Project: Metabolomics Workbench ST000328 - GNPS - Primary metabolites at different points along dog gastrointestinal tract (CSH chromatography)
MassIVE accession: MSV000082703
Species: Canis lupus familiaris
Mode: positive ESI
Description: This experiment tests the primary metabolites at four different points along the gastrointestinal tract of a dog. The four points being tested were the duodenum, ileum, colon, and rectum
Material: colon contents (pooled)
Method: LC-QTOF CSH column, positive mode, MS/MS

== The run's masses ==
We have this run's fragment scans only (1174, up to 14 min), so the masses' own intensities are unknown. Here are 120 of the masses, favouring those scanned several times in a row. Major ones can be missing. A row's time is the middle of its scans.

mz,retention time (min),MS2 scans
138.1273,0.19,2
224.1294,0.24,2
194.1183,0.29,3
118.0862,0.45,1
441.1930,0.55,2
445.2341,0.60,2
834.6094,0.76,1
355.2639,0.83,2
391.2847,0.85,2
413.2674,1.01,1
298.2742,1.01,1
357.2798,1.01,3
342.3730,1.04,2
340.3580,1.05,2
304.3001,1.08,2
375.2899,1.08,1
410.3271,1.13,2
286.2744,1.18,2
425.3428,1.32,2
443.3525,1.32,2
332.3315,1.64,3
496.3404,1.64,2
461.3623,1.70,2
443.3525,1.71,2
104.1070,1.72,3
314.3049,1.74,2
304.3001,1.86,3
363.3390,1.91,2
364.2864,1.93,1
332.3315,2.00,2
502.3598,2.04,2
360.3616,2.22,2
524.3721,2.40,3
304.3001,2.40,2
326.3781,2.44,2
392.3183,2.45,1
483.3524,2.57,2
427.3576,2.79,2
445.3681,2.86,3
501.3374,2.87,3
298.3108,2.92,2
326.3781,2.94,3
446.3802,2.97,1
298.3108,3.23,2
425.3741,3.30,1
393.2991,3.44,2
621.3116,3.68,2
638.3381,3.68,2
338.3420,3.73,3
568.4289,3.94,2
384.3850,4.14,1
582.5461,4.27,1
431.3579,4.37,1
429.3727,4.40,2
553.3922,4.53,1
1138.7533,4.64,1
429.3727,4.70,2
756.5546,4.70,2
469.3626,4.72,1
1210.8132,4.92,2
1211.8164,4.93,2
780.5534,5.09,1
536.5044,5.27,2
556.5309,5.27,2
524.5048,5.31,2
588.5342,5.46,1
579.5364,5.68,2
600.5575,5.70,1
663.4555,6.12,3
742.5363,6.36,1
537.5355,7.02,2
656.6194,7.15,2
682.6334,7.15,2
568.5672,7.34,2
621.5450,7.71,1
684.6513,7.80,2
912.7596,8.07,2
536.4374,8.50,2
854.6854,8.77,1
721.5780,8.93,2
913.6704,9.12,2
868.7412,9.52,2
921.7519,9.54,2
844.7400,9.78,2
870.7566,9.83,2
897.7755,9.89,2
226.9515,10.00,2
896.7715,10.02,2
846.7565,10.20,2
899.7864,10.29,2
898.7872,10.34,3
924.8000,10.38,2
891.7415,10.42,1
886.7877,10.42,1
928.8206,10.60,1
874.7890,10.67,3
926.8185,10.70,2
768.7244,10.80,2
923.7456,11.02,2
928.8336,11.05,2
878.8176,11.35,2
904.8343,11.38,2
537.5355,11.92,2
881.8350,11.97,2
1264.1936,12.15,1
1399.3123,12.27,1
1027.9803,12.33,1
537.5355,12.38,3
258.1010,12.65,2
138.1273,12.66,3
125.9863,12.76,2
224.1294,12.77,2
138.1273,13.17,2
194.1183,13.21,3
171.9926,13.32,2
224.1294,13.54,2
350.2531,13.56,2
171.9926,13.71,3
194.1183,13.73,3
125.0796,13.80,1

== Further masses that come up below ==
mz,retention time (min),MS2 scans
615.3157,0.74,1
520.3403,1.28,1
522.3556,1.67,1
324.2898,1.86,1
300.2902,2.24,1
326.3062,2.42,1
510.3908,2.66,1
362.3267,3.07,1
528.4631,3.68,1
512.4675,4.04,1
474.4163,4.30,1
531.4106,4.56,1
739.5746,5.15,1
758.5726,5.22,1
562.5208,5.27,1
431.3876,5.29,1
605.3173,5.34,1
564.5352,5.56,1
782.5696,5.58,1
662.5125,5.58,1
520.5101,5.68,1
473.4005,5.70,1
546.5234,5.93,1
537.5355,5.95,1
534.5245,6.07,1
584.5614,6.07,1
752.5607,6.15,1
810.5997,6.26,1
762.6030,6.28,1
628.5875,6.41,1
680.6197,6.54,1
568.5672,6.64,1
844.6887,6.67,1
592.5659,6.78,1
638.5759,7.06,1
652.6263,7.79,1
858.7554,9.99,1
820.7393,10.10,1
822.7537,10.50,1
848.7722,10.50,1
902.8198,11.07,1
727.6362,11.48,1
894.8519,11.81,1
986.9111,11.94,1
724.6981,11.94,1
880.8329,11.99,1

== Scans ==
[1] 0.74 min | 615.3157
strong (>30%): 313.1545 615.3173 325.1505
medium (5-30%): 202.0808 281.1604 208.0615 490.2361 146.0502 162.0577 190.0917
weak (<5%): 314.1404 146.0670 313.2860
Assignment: Tentatively Urobilinogen, CCC1=C(C)C(Cc2[nH]c(Cc3[nH]c(CC4NC(=O)C(C)=C4CC)c(C)c3CCC(=O)O)c(CCC(=O)O)c2C)NC1=O (C33H44N4O6, [M+Na]+). Likely class: Tetrapyrroles and derivatives.
Possible structures for C33H44N4O6 [M+Na]+ (probability): Urobilinogen, CCC1=C(C)C(Cc2[nH]c(Cc3[nH]c(CC4NC(=O)C(C)=C4CC)c(C)c3CCC(=O)O)c(CCC(=O)O)c2C)NC1=O, p=70% | CCC1=C(C)C(Cc2[nH]c(Cc3[nH]c(CC4NC(=O)C(CC)=C4C)c(C)c3CCC(=O)O)c(CCC(=O)O)c2C)NC1=O, p=8% | other, p=22%

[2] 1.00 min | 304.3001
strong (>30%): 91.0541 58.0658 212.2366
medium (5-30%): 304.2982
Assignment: Benzododecinium, CCCCCCCCCCCC[N+](C)(C)Cc1ccccc1 or a close isomer (C21H38N, [M]+). Likely class: Benzene and substituted derivatives.
Annotated peaks: 304.2982 C21H38N+ precursor | 212.2366 C14H30N+ (loss of C7H8) | 91.0541 C7H7+ | 58.0658 C3H8N+

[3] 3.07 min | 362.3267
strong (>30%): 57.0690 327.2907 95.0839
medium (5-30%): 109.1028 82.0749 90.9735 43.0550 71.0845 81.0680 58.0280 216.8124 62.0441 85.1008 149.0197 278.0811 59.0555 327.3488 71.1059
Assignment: A weak lead: MG 17:0, C20H40O4, [M+NH4]+.
Annotated peaks: 327.2907 C20H39O3+ (loss of H2O + NH3) | 85.1008 C6H13+ | 71.0845 C5H11+ | 57.0690 C4H9+ | 43.0550 C3H7+

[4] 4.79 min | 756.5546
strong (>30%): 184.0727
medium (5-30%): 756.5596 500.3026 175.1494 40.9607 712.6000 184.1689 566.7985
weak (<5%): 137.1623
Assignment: phosphatidylcholine; PC 34:3; C42H78NO8P; [M+H]+.
Annotated peaks: 756.5596 C42H79NO8P+ precursor | 184.1689 C11H22NO+ | 184.0727 C5H15NO4P+

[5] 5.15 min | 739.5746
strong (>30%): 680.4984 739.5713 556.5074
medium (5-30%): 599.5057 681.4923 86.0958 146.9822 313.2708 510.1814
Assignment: Probably SM 35:1;O2, C40H81N2O6P, as [M+Na]+.
Annotated peaks: 739.5713 C40H81N2NaO6P+ precursor | 681.4923 C36H71N2NaO6P+ (loss of C4H10) | 680.4984 C37H72NNaO6P+ (loss of C3H9N) | 146.9822 C2H5NaO4P+ | 86.0958 C5H12N+

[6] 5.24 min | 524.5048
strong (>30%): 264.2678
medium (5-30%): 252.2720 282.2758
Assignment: The fragments point to ceramide: Cer 18:1;O2/15:0, C33H65NO3, [M+H]+. Double-bond positions are not determined.
Annotated peaks: 264.2678 C18H34N+

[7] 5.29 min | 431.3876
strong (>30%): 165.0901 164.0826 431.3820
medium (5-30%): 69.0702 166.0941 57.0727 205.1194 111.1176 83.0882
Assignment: alpha-Tocopherol, Cc1c(C)c2c(c(C)c1O)CCC(C)(CCCC(C)CCCC(C)CCCC(C)C)O2 or a close isomer (C29H50O2, [M+H]+). Likely class: Prenol lipids.
Possible structures for C29H50O2 [M+H]+ (probability): alpha-Tocopherol, Cc1c(C)c2c(c(C)c1O)CCC(C)(CCCC(C)CCCC(C)CCCC(C)C)O2, p=31% | COc1cc2c(c(C)c1C)OC(C)(CCCC(C)CCCC(C)CCCC(C)C)CC2, p=3% | other, p=66%
Annotated peaks: 165.0901 C10H13O2+ | 164.0826 C10H12O2+• | 111.1176 C8H15+ | 69.0702 C5H9+

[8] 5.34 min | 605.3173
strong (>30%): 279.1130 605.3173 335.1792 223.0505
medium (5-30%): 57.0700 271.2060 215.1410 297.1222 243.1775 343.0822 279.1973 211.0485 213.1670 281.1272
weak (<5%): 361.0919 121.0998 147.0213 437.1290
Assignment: [M+H]+ of C33H50O6P2, probably Bis (2,4-di-tert-butylphenyl) pentaerythritol diphosphite, CC(C)(C)c1ccc(OP2OCC3(CO2)COP(Oc2ccc(C(C)(C)C)cc2C(C)(C)C)OC3)c(C(C)(C)C)c1. Likely class: Benzene and substituted derivatives.
Possible structures for C33H50O6P2 [M+H]+ (probability): Bis (2,4-di-tert-butylphenyl) pentaerythritol diphosphite, CC(C)(C)c1ccc(OP2OCC3(CO2)COP(Oc2ccc(C(C)(C)C)cc2C(C)(C)C)OC3)c(C(C)(C)C)c1, p=74% | other, p=26%
Annotated peaks: 605.3173 C33H51O6P2+ precursor | 437.1290 C21H27O6P2+ | 271.2060 C19H27O+ | 147.0213 C5H8O3P+ | 121.0998 C9H13+ | 57.0700 C4H9+

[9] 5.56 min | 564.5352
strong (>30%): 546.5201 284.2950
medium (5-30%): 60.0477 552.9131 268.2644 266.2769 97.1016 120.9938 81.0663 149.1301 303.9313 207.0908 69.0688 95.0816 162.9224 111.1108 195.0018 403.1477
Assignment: Probably Cer 36:2;O2, C36H69NO3, as [M+H]+.
Annotated peaks: 546.5201 C36H68NO2+ (loss of H2O) | 284.2950 C18H38NO+ | 268.2644 C17H34NO+ | 97.1016 C7H13+ | 69.0688 C5H9+

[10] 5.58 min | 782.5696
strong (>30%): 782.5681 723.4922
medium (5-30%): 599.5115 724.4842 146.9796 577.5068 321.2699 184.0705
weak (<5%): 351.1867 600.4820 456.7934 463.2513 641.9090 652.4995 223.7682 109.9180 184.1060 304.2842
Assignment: Probably PC O-34:2;O, C42H82NO8P, as [M+Na]+.
Annotated peaks: 782.5681 C42H82NNaO8P+ precursor | 724.4842 C38H72NNaO8P+ (loss of C4H10) | 723.4922 C39H73NaO8P+ (loss of C3H9N) | 652.4995 C36H72NNaO5P+ | 304.2842 C17H38NO3+

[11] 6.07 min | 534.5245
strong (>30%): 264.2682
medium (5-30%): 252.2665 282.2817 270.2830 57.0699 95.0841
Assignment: ceramide; Cer 18:1;O2/17:0; C35H69NO3; [M+H-H2O]+.
Annotated peaks: 264.2682 C18H34N+ | 252.2665 C17H34N+ | 57.0699 C4H9+

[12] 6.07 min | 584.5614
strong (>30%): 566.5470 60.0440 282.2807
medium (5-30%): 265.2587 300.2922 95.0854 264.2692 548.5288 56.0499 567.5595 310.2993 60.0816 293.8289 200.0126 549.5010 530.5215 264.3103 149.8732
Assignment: A weak lead: Cer 36:0;O3, C36H73NO4, [M+H]+.
Annotated peaks: 566.5470 C36H72NO3+ (loss of H2O) | 264.2692 C18H34N+ | 95.0854 C7H11+ | 60.0816 C3H10N+ | 60.0440 C2H6NO+ | 56.0499 C3H6N+

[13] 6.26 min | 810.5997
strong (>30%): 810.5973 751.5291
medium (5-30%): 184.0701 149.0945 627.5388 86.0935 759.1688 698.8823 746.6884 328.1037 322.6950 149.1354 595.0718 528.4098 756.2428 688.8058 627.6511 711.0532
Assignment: Probably PC 38:4, C46H84NO8P, as [M+H]+.

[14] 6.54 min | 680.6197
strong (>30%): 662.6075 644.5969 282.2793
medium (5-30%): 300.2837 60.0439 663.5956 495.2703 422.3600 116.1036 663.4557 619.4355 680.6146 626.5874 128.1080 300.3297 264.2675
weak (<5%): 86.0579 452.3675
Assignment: A weak lead: Cer 42:2;O4, C42H81NO5, [M+H]+.
Annotated peaks: 680.6146 C42H82NO5+ precursor | 662.6075 C42H80NO4+ (loss of H2O) | 644.5969 C42H78NO3+ (loss of 2 H2O) | 626.5874 C42H76NO2+ (loss of 3 H2O) | 422.3600 C26H48NO3+ | 282.2793 C18H36NO+ | 264.2675 C18H34N+ | 60.0439 C2H6NO+

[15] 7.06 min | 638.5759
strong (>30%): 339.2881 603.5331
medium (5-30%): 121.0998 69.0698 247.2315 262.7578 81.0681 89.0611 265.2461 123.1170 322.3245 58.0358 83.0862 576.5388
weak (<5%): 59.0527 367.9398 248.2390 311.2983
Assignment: Fragments are those of a diacylglycerol. Mass fits DG 18:1_18:1, C39H72O5, as [M+NH4]+.
Annotated peaks: 603.5331 C39H71O4+ (loss of H2O + NH3) | 339.2881 C21H39O3+ | 123.1170 C9H15+ | 121.0998 C9H13+ | 83.0862 C6H11+ | 69.0698 C5H9+

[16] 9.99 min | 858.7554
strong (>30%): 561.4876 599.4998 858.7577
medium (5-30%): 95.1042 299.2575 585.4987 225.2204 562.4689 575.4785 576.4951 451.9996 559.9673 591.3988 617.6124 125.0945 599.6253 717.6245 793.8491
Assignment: Level 3: TG 51:4 | C54H96O6 | [M+NH4]+.
Annotated peaks: 858.7577 C54H100NO6+ precursor | 599.4998 C39H67O4+ | 576.4951 C36H66NO4+ | 561.4876 C36H65O4+ | 299.2575 C18H35O3+ | 225.2204 C15H29O+

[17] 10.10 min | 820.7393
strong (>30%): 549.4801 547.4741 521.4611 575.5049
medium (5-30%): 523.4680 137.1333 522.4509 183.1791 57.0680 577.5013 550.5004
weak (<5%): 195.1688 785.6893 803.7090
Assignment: triacylglycerol; TG 48:2; C51H94O6; [M+NH4]+.
Annotated peaks: 803.7090 C51H95O6+ (loss of NH3) | 575.5049 C37H67O4+ | 547.4741 C35H63O4+ | 523.4680 C33H63O4+ | 522.4509 C32H60NO4+

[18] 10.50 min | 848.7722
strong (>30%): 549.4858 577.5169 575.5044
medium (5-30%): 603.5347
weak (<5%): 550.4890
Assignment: [M+NH4]+ of TG 50:2, C53H98O6 (rule-based lipid annotation).
Annotated peaks: 603.5347 C39H71O4+ | 577.5169 C37H69O4+ | 575.5044 C37H67O4+ | 549.4858 C35H65O4+

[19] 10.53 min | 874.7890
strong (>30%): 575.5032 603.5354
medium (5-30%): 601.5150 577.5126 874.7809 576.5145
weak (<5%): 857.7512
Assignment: Level 3: TG 52:3 | C55H100O6 | [M+NH4]+.
Annotated peaks: 874.7809 C55H104NO6+ precursor | 603.5354 C39H71O4+ | 601.5150 C39H69O4+ | 575.5032 C37H67O4+

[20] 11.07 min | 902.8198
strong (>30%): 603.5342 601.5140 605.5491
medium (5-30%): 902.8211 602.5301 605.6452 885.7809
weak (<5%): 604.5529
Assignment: Lipid: TG 54:3 (C57H104O6, [M+NH4]+).
Annotated peaks: 902.8211 C57H108NO6+ precursor | 605.5491 C39H73O4+ | 604.5529 C35H74NO6+ | 603.5342 C39H71O4+ | 602.5301 C35H72NO6+ | 601.5140 C39H69O4+

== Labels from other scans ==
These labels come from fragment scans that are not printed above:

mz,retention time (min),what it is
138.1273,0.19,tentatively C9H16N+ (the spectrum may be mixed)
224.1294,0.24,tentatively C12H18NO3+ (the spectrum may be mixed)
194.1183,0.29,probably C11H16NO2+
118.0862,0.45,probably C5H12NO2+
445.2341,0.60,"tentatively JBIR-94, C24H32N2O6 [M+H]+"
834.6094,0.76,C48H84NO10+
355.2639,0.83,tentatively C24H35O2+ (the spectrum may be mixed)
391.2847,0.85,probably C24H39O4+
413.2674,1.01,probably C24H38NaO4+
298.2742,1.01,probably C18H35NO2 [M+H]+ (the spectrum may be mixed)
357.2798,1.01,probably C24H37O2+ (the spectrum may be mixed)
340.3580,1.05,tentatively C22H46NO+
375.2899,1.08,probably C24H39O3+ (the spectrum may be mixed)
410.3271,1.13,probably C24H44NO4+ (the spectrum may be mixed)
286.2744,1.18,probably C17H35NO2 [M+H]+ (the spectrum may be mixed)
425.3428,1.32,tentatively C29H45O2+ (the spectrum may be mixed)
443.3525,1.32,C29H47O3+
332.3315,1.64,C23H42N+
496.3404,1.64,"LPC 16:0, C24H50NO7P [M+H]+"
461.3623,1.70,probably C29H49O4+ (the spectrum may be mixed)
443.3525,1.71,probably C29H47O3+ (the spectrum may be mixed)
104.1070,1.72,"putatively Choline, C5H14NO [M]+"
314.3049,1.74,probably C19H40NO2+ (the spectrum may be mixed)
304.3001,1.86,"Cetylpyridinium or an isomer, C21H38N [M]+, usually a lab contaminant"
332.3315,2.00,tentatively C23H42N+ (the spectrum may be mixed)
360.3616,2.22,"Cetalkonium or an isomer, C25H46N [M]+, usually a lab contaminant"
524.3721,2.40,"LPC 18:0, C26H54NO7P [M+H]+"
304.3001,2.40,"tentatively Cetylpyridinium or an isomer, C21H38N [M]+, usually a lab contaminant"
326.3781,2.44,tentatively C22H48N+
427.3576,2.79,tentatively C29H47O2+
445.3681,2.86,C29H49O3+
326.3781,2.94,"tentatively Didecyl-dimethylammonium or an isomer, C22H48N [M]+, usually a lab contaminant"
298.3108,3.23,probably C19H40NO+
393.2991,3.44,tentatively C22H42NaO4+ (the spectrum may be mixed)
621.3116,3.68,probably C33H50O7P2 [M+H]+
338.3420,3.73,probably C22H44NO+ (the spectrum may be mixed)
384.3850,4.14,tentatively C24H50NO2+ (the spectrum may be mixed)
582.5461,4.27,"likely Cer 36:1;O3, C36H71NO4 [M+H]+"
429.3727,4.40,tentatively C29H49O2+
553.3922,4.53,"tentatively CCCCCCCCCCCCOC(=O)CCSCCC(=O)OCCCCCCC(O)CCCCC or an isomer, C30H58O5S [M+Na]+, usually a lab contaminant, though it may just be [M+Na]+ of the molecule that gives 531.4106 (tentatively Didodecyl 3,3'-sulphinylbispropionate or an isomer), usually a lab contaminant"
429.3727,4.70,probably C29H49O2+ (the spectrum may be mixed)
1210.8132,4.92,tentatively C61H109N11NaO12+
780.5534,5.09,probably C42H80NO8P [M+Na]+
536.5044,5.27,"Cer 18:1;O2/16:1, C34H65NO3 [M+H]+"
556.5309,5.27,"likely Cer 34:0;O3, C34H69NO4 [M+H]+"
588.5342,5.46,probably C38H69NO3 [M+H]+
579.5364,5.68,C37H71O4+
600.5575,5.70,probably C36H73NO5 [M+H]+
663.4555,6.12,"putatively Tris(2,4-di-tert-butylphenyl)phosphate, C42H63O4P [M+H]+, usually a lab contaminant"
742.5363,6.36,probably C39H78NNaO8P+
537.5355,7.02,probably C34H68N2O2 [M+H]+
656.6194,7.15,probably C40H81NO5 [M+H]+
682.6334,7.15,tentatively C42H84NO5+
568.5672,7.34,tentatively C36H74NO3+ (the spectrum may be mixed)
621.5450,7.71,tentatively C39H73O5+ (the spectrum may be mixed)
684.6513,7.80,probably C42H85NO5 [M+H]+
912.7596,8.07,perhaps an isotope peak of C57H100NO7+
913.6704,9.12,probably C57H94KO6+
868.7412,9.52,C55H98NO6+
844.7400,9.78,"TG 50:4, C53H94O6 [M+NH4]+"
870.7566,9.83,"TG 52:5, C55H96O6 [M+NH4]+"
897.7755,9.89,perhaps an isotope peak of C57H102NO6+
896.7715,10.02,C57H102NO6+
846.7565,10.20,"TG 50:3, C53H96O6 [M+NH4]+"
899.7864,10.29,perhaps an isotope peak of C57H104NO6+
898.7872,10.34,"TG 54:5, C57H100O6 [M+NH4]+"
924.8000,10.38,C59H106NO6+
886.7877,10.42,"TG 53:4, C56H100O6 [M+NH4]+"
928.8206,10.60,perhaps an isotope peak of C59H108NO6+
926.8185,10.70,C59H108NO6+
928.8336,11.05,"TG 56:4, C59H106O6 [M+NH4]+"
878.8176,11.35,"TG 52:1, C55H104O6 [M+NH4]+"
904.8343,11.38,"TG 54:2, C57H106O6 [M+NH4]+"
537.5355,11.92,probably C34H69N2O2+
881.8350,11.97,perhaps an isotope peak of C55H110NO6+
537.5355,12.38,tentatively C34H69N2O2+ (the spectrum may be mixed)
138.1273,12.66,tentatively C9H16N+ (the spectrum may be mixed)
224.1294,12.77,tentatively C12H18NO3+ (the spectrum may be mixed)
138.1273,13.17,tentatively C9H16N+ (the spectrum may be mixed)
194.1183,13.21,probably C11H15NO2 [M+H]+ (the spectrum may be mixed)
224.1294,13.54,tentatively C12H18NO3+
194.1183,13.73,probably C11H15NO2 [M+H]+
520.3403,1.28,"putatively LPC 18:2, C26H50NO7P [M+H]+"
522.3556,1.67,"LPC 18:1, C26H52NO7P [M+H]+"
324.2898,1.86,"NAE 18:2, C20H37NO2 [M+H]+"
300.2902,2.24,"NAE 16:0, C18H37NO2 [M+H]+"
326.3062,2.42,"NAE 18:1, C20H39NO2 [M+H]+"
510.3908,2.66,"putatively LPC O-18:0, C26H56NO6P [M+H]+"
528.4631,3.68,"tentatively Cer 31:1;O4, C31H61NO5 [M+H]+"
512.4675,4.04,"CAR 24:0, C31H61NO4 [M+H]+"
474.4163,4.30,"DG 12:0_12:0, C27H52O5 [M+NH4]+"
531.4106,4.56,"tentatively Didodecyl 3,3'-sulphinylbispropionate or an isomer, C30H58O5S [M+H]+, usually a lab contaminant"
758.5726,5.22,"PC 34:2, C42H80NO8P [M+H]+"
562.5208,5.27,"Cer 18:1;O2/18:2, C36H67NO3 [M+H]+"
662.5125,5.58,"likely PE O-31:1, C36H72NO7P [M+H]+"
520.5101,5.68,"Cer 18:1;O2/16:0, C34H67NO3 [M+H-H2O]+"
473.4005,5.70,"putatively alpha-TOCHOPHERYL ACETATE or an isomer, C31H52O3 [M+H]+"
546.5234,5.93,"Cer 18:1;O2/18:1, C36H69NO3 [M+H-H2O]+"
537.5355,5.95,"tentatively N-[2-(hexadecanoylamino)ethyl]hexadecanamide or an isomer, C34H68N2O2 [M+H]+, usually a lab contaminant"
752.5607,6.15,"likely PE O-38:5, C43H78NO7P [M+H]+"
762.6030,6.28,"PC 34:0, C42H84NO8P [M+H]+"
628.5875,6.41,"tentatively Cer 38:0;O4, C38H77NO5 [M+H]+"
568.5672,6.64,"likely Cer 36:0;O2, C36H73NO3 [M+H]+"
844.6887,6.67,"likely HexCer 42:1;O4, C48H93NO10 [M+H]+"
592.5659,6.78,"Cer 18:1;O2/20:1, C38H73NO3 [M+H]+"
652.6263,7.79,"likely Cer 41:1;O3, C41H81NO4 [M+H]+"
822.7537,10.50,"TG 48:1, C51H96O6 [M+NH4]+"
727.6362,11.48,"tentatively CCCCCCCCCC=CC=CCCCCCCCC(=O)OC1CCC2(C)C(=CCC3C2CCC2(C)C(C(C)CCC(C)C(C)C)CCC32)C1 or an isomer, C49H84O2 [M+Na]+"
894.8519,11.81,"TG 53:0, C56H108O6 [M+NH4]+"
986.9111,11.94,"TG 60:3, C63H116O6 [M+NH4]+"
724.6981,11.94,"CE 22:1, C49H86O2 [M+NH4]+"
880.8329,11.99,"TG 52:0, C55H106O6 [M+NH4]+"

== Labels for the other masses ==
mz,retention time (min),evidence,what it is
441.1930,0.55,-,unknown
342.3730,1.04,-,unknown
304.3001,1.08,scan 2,"Benzododecinium or an isomer, C21H38N [M]+, usually a lab contaminant"
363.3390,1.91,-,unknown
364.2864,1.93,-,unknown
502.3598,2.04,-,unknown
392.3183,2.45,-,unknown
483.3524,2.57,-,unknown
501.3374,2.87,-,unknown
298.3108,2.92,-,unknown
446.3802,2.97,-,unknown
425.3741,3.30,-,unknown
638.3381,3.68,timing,probably [M+NH4]+ of the molecule that gives 621.3116 (C33H50O7P2)
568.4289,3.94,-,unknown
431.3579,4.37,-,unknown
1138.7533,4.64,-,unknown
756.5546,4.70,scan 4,"PC 34:3, C42H78NO8P [M+H]+"
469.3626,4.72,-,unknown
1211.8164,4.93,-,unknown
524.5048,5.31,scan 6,"Cer 18:1;O2/15:0, C33H65NO3 [M+H]+"
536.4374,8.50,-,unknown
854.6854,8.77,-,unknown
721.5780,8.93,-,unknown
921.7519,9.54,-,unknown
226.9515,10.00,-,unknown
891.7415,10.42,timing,probably [M+Na]+ of the molecule that gives 886.7877 (TG 53:4)
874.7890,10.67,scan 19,"TG 52:3, C55H100O6 [M+NH4]+"
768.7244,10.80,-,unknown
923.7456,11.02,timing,probably [M+K]+ of the molecule that gives 902.8198 (TG 54:3)
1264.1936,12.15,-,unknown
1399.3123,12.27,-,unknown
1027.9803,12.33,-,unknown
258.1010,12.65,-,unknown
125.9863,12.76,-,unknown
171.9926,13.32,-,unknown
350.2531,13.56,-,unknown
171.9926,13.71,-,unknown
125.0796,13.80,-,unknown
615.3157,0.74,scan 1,"tentatively Urobilinogen, C33H44N4O6 [M+Na]+"
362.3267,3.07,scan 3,"tentatively MG 17:0, C20H40O4 [M+NH4]+"
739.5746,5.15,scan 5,"likely SM 35:1;O2, C40H81N2O6P [M+Na]+"
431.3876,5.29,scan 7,"alpha-Tocopherol or an isomer, C29H50O2 [M+H]+"
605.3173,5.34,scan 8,"likely Bis (2,4-di-tert-butylphenyl) pentaerythritol diphosphite, C33H50O6P2 [M+H]+, usually a lab contaminant"
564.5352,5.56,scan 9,"likely Cer 36:2;O2, C36H69NO3 [M+H]+"
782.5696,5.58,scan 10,"likely PC O-34:2;O, C42H82NO8P [M+Na]+"
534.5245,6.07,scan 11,"Cer 18:1;O2/17:0, C35H69NO3 [M+H-H2O]+"
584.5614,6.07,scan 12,"tentatively Cer 36:0;O3, C36H73NO4 [M+H]+"
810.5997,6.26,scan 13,"likely PC 38:4, C46H84NO8P [M+H]+"
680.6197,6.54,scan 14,"tentatively Cer 42:2;O4, C42H81NO5 [M+H]+"
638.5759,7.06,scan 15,"DG 18:1_18:1, C39H72O5 [M+NH4]+"
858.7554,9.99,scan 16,"TG 51:4, C54H96O6 [M+NH4]+"
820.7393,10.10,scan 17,"TG 48:2, C51H94O6 [M+NH4]+"
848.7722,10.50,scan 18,"TG 50:2, C53H98O6 [M+NH4]+"
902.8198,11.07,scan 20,"TG 54:3, C57H104O6 [M+NH4]+"

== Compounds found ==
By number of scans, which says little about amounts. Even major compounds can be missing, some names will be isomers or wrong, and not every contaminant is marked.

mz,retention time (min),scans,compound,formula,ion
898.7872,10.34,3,TG 54:5,C57H100O6,[M+NH4]+
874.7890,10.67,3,TG 52:3,C55H100O6,[M+NH4]+
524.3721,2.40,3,LPC 18:0,C26H54NO7P,[M+H]+
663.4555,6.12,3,"putatively Tris(2,4-di-tert-butylphenyl)phosphate, usually a lab contaminant",C42H63O4P,[M+H]+
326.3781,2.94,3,"tentatively Didecyl-dimethylammonium or an isomer, usually a lab contaminant",C22H48N,[M]+
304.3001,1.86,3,"Cetylpyridinium or an isomer, usually a lab contaminant",C21H38N,[M]+
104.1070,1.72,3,putatively Choline,C5H14NO,[M]+
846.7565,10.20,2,TG 50:3,C53H96O6,[M+NH4]+
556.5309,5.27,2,likely Cer 34:0;O3,C34H69NO4,[M+H]+
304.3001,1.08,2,"Benzododecinium or an isomer, usually a lab contaminant",C21H38N,[M]+
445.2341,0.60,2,tentatively JBIR-94,C24H32N2O6,[M+H]+
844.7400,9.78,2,TG 50:4,C53H94O6,[M+NH4]+
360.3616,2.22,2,"Cetalkonium or an isomer, usually a lab contaminant",C25H46N,[M]+
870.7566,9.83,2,TG 52:5,C55H96O6,[M+NH4]+
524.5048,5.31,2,Cer 18:1;O2/15:0,C33H65NO3,[M+H]+
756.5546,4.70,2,PC 34:3,C42H78NO8P,[M+H]+
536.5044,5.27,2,Cer 18:1;O2/16:1,C34H65NO3,[M+H]+
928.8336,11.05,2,TG 56:4,C59H106O6,[M+NH4]+
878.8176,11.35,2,TG 52:1,C55H104O6,[M+NH4]+
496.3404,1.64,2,LPC 16:0,C24H50NO7P,[M+H]+
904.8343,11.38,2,TG 54:2,C57H106O6,[M+NH4]+
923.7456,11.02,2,TG 54:3,C57H104O6,probably [M+K]+
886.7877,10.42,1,TG 53:4,C56H100O6,[M+NH4]+
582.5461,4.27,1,likely Cer 36:1;O3,C36H71NO4,[M+H]+
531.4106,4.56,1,"tentatively Didodecyl 3,3'-sulphinylbispropionate or an isomer, usually a lab contaminant",C30H58O5S,[M+H]+
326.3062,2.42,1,NAE 18:1,C20H39NO2,[M+H]+
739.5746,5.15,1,likely SM 35:1;O2,C40H81N2O6P,[M+Na]+
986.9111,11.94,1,TG 60:3,C63H116O6,[M+NH4]+
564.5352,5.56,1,likely Cer 36:2;O2,C36H69NO3,[M+H]+
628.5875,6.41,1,tentatively Cer 38:0;O4,C38H77NO5,[M+H]+
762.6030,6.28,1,PC 34:0,C42H84NO8P,[M+H]+
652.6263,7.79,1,likely Cer 41:1;O3,C41H81NO4,[M+H]+
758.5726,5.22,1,PC 34:2,C42H80NO8P,[M+H]+
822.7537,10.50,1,TG 48:1,C51H96O6,[M+NH4]+
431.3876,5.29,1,alpha-Tocopherol or an isomer,C29H50O2,[M+H]+
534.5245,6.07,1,Cer 18:1;O2/17:0,C35H69NO3,[M+H-H2O]+
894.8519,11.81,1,TG 53:0,C56H108O6,[M+NH4]+
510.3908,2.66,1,putatively LPC O-18:0,C26H56NO6P,[M+H]+
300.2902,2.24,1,NAE 16:0,C18H37NO2,[M+H]+
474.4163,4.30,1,DG 12:0_12:0,C27H52O5,[M+NH4]+
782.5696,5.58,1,likely PC O-34:2;O,C42H82NO8P,[M+Na]+
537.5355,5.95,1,"tentatively N-[2-(hexadecanoylamino)ethyl]hexadecanamide or an isomer, usually a lab contaminant",C34H68N2O2,[M+H]+
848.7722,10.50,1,TG 50:2,C53H98O6,[M+NH4]+
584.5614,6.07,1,tentatively Cer 36:0;O3,C36H73NO4,[M+H]+
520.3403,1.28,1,putatively LPC 18:2,C26H50NO7P,[M+H]+
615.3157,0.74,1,tentatively Urobilinogen,C33H44N4O6,[M+Na]+
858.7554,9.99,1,TG 51:4,C54H96O6,[M+NH4]+
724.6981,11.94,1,CE 22:1,C49H86O2,[M+NH4]+
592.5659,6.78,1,Cer 18:1;O2/20:1,C38H73NO3,[M+H]+
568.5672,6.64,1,likely Cer 36:0;O2,C36H73NO3,[M+H]+
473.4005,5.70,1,putatively alpha-TOCHOPHERYL ACETATE or an isomer,C31H52O3,[M+H]+
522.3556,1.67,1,LPC 18:1,C26H52NO7P,[M+H]+
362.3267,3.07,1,tentatively MG 17:0,C20H40O4,[M+NH4]+
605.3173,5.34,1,"likely Bis (2,4-di-tert-butylphenyl) pentaerythritol diphosphite, usually a lab contaminant",C33H50O6P2,[M+H]+
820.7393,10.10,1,TG 48:2,C51H94O6,[M+NH4]+
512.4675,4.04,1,CAR 24:0,C31H61NO4,[M+H]+
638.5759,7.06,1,DG 18:1_18:1,C39H72O5,[M+NH4]+
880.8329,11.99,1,TG 52:0,C55H106O6,[M+NH4]+
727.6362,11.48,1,tentatively CCCCCCCCCC=CC=CCCCCCCCC(=O)OC1CCC2(C)C(=CCC3C2CCC2(C)C(C(C)CCC(C)C(C)C)CCC32)C1 or an isomer,C49H84O2,[M+Na]+
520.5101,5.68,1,Cer 18:1;O2/16:0,C34H67NO3,[M+H-H2O]+
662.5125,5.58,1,likely PE O-31:1,C36H72NO7P,[M+H]+
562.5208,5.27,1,Cer 18:1;O2/18:2,C36H67NO3,[M+H]+
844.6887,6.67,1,likely HexCer 42:1;O4,C48H93NO10,[M+H]+
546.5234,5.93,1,Cer 18:1;O2/18:1,C36H69NO3,[M+H-H2O]+
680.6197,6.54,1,tentatively Cer 42:2;O4,C42H81NO5,[M+H]+
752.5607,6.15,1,likely PE O-38:5,C43H78NO7P,[M+H]+
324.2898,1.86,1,NAE 18:2,C20H37NO2,[M+H]+
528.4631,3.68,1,tentatively Cer 31:1;O4,C31H61NO5,[M+H]+
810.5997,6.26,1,likely PC 38:4,C46H84NO8P,[M+H]+